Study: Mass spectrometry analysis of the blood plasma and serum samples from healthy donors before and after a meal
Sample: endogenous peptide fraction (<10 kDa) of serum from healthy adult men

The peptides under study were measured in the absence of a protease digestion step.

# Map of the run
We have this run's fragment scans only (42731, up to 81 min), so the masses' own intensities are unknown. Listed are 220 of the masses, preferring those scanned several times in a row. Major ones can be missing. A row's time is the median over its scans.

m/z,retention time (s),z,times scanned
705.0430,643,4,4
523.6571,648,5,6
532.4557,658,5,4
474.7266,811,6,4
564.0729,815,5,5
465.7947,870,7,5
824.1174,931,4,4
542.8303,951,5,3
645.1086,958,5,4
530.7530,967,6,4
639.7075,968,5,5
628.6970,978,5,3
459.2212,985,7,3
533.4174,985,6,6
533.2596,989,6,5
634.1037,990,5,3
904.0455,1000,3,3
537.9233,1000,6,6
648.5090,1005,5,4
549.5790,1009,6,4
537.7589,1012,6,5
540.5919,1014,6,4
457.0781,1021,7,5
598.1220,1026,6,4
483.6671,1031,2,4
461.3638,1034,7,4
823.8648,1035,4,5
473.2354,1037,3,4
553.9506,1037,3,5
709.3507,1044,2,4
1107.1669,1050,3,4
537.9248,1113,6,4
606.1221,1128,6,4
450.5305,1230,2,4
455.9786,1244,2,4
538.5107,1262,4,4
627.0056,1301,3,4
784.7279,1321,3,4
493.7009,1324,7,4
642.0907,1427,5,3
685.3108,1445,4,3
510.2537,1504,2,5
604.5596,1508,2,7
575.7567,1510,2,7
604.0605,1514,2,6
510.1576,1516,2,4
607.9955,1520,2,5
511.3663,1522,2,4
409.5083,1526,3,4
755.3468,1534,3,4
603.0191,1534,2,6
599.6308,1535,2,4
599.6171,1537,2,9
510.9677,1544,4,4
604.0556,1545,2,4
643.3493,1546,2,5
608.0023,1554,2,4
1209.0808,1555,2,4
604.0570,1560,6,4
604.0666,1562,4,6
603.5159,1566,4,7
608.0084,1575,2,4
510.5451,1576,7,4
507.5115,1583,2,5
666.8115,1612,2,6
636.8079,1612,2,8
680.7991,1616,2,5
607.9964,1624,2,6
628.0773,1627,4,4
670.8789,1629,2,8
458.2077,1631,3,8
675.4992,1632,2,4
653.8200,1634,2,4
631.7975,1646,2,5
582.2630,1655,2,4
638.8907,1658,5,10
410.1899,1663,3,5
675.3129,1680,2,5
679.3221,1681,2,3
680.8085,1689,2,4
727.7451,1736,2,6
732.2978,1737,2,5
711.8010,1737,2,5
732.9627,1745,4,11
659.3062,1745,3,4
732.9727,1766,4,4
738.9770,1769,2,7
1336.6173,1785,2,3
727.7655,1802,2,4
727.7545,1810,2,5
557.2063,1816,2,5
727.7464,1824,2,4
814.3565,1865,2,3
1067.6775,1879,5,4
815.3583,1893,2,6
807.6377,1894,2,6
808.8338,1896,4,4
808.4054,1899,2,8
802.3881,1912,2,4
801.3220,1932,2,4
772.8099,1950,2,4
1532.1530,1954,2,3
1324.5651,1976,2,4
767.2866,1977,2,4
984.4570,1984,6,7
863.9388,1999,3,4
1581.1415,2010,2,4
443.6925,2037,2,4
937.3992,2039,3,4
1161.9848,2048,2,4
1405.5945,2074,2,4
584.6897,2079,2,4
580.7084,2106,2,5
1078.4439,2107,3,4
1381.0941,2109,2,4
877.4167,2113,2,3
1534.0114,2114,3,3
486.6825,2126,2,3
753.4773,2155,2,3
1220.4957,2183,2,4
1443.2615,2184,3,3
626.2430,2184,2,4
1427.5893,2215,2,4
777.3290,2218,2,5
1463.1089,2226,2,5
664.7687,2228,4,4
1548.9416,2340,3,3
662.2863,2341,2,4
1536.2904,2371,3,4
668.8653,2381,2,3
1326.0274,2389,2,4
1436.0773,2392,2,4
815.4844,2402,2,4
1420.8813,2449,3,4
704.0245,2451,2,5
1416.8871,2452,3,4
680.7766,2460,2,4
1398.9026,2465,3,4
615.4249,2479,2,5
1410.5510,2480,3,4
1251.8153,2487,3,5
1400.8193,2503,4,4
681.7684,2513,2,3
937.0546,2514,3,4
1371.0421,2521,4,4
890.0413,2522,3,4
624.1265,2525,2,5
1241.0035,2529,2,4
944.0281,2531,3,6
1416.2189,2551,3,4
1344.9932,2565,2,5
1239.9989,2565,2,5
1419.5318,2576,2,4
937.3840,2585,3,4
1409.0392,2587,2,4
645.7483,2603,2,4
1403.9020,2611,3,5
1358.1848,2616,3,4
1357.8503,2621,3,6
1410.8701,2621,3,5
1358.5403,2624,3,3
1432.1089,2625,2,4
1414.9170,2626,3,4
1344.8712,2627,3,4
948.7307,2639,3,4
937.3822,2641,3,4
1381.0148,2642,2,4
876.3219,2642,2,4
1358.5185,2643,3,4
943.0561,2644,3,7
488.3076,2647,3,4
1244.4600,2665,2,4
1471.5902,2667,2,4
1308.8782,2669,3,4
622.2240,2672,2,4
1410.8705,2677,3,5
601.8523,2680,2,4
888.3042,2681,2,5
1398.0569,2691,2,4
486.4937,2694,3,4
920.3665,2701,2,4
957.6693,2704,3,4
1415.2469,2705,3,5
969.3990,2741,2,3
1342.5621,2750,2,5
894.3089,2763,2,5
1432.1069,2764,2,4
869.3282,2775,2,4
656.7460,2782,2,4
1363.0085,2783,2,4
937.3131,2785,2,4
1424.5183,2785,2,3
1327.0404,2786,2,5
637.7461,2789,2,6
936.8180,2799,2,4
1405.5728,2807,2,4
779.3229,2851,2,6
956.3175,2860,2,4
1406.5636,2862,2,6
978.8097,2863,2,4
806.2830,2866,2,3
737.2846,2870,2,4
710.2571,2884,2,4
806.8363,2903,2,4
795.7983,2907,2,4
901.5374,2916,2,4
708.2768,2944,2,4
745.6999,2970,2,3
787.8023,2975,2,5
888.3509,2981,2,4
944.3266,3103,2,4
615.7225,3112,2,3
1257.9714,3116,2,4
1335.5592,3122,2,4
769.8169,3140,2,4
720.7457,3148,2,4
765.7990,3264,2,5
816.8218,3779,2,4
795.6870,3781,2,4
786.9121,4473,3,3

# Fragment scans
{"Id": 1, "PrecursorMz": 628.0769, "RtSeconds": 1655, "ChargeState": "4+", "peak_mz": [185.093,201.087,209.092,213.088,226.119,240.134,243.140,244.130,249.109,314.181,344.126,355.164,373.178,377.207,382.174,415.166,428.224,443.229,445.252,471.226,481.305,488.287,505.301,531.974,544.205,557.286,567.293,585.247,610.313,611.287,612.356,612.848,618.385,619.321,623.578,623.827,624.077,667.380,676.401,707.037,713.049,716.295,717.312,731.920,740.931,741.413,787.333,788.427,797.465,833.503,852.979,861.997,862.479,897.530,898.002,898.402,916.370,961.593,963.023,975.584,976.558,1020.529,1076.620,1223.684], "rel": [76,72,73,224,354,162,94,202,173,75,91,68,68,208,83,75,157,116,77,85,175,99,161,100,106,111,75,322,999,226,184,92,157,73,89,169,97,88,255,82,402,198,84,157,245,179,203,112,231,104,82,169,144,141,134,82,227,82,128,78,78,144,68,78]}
Putative peptide: (+42.01)-SDKPDMAEIEKFDKSKLKKTE
Probability: 0.99
Lower-ranked matches: -
Source protein: Thymosin beta-4 (TMSB4X, P62328)
Fragment matches:
- 713.049: y18+++
- 585.247: b5
- 676.401: y11++
- 740.931: y12++
- 797.465: y13++
- 916.370: b8
- 213.088: int PD
- 377.207: y3
- 787.333: b7
- 244.130: int DK
- 716.295: b6
- 612.356: y10++
- 481.305: y8++
- 249.109: y2
- 623.827: precursor-NH3++++
- 861.997: y14++
- 505.301: y4
- 731.920: y12-H2O++
- 618.385: y5
- 1020.529: y17++
- 963.023: y16++
- 544.205: int PDMAE
- 833.503: y7
- 531.974: y13+++
- 624.077: precursor-NH3++++ iso1
- 344.126: int PDM
- 623.578: precursor-H2O++++
- 961.593: y8
- 852.979: y14-H2O++
- 1223.684: y10
- 185.093: int PD-CO
- 415.166: int PDMA
- 201.087: int AE
- 1076.620: y9
- 355.164: b3-H2O
- 373.178: b3

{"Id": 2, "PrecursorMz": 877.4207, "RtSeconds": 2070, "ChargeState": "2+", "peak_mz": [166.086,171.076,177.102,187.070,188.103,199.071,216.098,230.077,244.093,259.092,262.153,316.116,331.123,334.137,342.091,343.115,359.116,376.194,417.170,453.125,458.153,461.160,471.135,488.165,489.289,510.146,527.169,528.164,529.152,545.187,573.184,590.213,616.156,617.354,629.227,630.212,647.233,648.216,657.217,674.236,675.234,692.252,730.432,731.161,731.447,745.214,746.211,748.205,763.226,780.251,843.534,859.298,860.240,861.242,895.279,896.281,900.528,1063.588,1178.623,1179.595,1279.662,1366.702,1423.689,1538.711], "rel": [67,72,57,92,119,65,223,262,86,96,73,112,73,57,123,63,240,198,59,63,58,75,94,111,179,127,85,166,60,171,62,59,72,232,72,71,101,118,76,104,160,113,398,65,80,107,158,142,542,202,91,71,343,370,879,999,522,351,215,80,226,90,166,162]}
Putative peptide: NTDGSTDYGILQINSR
Probability: 0.99
Lower-ranked matches: -
Source protein: Lysozyme C (LYZ, P00698, Gallus gallus), a common contaminant
Fragment matches:
- 900.528: y8
- 730.432: y6
- 1063.588: y9
- 1279.662: y11
- 216.098: b2
- 1178.623: y10
- 376.194: y3
- 188.103: a2
- 674.236: b7-NH3
- 1366.702: y12
- 262.153: y2
- 331.123: b3
- 199.071: b2-NH3
- 458.153: b5-NH3

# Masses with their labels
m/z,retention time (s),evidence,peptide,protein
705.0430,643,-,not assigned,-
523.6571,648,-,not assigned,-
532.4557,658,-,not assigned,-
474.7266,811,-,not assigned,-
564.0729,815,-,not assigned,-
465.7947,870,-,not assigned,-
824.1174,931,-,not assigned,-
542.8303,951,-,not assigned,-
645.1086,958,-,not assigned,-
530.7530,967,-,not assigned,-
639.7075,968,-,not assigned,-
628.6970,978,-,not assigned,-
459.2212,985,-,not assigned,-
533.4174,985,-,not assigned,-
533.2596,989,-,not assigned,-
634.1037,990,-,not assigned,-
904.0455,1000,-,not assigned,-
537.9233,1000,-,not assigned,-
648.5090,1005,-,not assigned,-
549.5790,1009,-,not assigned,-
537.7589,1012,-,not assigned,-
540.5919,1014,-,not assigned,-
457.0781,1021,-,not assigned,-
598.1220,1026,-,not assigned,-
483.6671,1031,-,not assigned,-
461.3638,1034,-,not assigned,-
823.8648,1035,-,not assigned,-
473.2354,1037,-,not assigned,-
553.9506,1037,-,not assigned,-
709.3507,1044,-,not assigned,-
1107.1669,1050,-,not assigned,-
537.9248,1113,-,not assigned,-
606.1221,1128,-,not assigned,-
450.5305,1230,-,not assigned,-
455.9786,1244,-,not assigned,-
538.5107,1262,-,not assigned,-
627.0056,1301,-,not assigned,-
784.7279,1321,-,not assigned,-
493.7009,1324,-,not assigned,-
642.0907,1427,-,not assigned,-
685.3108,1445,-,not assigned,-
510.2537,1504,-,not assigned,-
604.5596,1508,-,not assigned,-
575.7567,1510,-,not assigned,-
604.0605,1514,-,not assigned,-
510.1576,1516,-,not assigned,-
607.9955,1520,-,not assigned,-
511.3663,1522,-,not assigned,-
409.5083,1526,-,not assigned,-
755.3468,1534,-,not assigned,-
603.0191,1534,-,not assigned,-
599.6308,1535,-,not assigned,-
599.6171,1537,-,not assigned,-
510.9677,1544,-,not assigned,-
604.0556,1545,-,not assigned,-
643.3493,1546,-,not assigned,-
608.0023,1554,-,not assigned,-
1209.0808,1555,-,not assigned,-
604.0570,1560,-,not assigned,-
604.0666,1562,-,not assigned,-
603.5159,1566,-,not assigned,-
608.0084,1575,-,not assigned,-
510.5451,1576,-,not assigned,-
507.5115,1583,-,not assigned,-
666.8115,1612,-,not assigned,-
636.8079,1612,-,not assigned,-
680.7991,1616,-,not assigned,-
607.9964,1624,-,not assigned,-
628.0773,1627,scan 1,(+42.01)-SDKPDMAEIEKFDKSKLKKTE,TMSB4X
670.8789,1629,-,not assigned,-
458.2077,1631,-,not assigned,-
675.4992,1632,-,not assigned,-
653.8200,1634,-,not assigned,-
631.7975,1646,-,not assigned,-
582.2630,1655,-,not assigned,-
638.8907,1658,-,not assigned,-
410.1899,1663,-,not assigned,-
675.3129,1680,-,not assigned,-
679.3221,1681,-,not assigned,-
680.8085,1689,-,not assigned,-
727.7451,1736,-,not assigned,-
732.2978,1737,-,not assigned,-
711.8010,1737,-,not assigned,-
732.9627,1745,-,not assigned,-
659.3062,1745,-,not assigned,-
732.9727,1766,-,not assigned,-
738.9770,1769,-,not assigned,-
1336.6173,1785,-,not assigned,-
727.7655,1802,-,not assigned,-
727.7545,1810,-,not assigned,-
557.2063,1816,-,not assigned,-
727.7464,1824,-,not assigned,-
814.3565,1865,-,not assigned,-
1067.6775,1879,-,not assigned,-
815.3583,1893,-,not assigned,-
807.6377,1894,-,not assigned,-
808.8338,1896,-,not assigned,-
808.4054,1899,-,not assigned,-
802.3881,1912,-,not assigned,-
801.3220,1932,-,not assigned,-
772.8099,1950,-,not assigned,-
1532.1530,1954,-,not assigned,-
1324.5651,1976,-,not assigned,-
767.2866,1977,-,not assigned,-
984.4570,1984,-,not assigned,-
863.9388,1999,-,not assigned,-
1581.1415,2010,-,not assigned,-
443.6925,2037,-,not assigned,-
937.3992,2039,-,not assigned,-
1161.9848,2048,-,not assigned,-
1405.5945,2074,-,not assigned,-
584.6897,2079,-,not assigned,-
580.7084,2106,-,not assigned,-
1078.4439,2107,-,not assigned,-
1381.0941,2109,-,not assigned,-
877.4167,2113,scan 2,NTDGSTDYGILQINSR,"LYZ of Gallus gallus, a contaminant"
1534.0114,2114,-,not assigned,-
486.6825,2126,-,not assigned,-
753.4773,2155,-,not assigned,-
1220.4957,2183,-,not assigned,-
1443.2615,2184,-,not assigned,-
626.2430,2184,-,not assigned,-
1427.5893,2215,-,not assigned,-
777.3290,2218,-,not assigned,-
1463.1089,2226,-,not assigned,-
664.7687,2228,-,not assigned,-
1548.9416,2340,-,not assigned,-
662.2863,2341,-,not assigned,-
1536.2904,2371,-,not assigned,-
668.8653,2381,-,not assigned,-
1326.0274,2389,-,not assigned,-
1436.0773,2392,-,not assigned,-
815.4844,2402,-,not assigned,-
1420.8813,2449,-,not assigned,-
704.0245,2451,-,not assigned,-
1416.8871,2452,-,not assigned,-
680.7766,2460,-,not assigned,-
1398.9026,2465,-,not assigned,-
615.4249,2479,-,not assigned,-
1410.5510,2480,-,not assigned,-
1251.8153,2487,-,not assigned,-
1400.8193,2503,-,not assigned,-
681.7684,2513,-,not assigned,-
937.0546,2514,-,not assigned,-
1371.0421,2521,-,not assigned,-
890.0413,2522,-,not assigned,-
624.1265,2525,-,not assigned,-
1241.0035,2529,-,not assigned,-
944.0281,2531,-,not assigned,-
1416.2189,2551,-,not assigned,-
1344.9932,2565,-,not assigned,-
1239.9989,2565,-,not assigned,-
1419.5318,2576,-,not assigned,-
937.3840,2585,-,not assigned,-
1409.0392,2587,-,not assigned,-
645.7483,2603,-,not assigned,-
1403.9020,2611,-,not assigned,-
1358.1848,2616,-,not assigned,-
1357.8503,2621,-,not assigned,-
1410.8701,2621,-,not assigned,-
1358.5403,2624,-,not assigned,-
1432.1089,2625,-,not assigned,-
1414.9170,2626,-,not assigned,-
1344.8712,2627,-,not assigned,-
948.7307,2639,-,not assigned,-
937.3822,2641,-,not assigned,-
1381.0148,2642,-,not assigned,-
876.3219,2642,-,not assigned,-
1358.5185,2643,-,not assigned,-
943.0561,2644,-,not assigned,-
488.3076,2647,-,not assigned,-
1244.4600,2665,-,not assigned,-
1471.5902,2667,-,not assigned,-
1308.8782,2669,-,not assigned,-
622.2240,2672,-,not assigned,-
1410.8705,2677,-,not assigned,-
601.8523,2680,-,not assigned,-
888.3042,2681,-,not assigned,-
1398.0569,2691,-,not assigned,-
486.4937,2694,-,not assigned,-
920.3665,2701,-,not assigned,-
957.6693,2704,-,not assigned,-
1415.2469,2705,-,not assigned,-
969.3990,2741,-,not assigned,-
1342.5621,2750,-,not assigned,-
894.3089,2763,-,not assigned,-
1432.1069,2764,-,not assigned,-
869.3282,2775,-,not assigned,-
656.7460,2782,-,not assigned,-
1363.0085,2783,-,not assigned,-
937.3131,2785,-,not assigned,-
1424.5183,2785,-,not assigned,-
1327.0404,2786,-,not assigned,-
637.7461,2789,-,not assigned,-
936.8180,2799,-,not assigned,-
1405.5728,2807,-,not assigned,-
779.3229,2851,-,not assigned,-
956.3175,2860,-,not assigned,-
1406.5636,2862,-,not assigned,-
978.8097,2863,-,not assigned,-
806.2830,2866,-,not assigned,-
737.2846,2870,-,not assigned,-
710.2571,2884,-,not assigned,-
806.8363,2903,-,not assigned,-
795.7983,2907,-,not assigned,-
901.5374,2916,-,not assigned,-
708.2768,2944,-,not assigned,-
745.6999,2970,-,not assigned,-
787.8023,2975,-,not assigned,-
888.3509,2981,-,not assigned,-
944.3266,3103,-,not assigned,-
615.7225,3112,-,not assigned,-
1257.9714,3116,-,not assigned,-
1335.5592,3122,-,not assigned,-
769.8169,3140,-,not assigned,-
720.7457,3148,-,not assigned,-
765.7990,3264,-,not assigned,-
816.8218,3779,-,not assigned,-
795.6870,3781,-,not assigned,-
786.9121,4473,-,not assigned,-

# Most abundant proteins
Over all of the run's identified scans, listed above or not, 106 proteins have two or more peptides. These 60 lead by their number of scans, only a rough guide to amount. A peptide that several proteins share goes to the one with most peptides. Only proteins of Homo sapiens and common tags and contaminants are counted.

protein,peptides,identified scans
"Fibrinogen alpha chain (FGA, P02671)",149,837
"Thymosin beta-4 (TMSB4X, P62328)",35,129
"Fibrinogen beta chain (FGB, P02675)",9,108
"Caveolae-associated protein 2 (CAVIN2, O95810)",58,85
"Talin-1 (TLN1, Q9Y490)",53,85
"Zyxin (ZYX, Q15942)",45,78
"Tubulin alpha-1C chain (TUBA1C, Q9BQE3)",29,47
"PDZ and LIM domain protein 1 (PDLIM1, O00151)",26,40
"Actin, cytoplasmic 2 (ACTG1, P63261) (or a close relative)",25,40
"Adenylyl cyclase-associated protein 1 (CAP1, Q01518)",19,39
"Caldesmon (CALD1, Q05682)",22,32
"Complement C4-A (C4A, P0C0L4) (or a close relative)",11,30
"PDZ and LIM domain protein 7 (PDLIM7, Q9NR12)",15,26
"Alpha-synuclein (SNCA, P37840)",18,25
"LIM and SH3 domain protein 1 (LASP1, Q14847)",14,22
"Src substrate cortactin (CTTN, Q14247)",14,20
"Myosin-9 (MYH9, P35579)",12,16
"Tropomyosin alpha-4 chain (TPM4, P67936)",11,16
"Tubulin beta-1 chain (TUBB1, Q9H4B7)",10,16
"Prothrombin (F2, P00734)",8,16
"Complement C3 (C3, P01024)",5,15
"Moesin (MSN, P26038)",8,14
"Vasodilator-stimulated phosphoprotein (VASP, P50552)",9,11
"Platelet endothelial cell adhesion molecule (PECAM1, P16284)",9,11
"FYN-binding protein 1 (FYB1, O15117)",10,10
"Nexilin (NEXN, Q0ZGT2)",8,10
"Calpain small subunit 1 (CAPNS1, P04632)",7,10
"Dematin (DMTN, Q08495)",5,10
"Drebrin-like protein (DBNL, Q9UJU6)",7,9
"Microtubule-associated protein RP/EB family member 1 (MAPRE1, Q15691)",5,9
"Alpha-1-antitrypsin (SERPINA1, P01009)",4,9
"Serglycin (SRGN, P10124)",7,8
"Stromal interaction molecule 1 (STIM1, Q13586)",5,8
"Lymphocyte cytosolic protein 2 (LCP2, Q13094)",5,8
"Synaptosomal-associated protein 23 (SNAP23, O00161)",6,7
"High affinity immunoglobulin epsilon receptor subunit gamma (FCER1G, P30273)",5,7
"Proto-oncogene tyrosine-protein kinase Src (SRC, P12931)",5,6
"Fermitin family homolog 3 (FERMT3, Q86UX7)",5,6
"Vesicle-associated membrane protein 8 (VAMP8, Q9BV40)",4,6
"Drebrin (DBN1, Q16643)",4,6
"Alpha-2-HS-glycoprotein (AHSG, P02765)",4,6
"Cysteine and glycine-rich protein 1 (CSRP1, P21291)",3,6
"V-type immunoglobulin domain-containing suppressor of T-cell activation (VSIR, Q9H7M9)",2,6
"Transgelin-2 (TAGLN2, P37802)",4,5
"Bridging integrator 2 (BIN2, Q9UBW5)",4,5
"Multimerin-1 (MMRN1, Q13201)",4,5
"Apolipoprotein A-I (APOA1, P02647)",4,5
"PDZ and LIM domain protein 5 (PDLIM5, Q96HC4)",4,5
"Rho GTPase-activating protein 6 (ARHGAP6, O43182)",4,5
"Hematopoietic lineage cell-specific protein (HCLS1, P14317)",3,5
"Tight junction protein 2 (TJP2, Q9UDY2)",3,5
"Lipopolysaccharide-responsive and beige-like anchor protein (LRBA, P50851)",3,5
"Elongation factor 1-alpha 1 (EEF1A1, P68104) (or a close relative)",2,5
"Atlastin-3 (ATL3, Q6DD88)",2,5
"Lysozyme C (LYZ, P00698, Gallus gallus), a common contaminant",2,5
"Vinculin (VCL, P18206)",4,4
"Pyruvate kinase PKM (PKM, P14618)",4,4
"LIM domain and actin-binding protein 1 (LIMA1, Q9UHB6)",3,4
"Plexin domain-containing protein 2 (PLXDC2, Q6UX71)",3,4
"Thymosin beta-10 (TMSB10, P63313)",3,4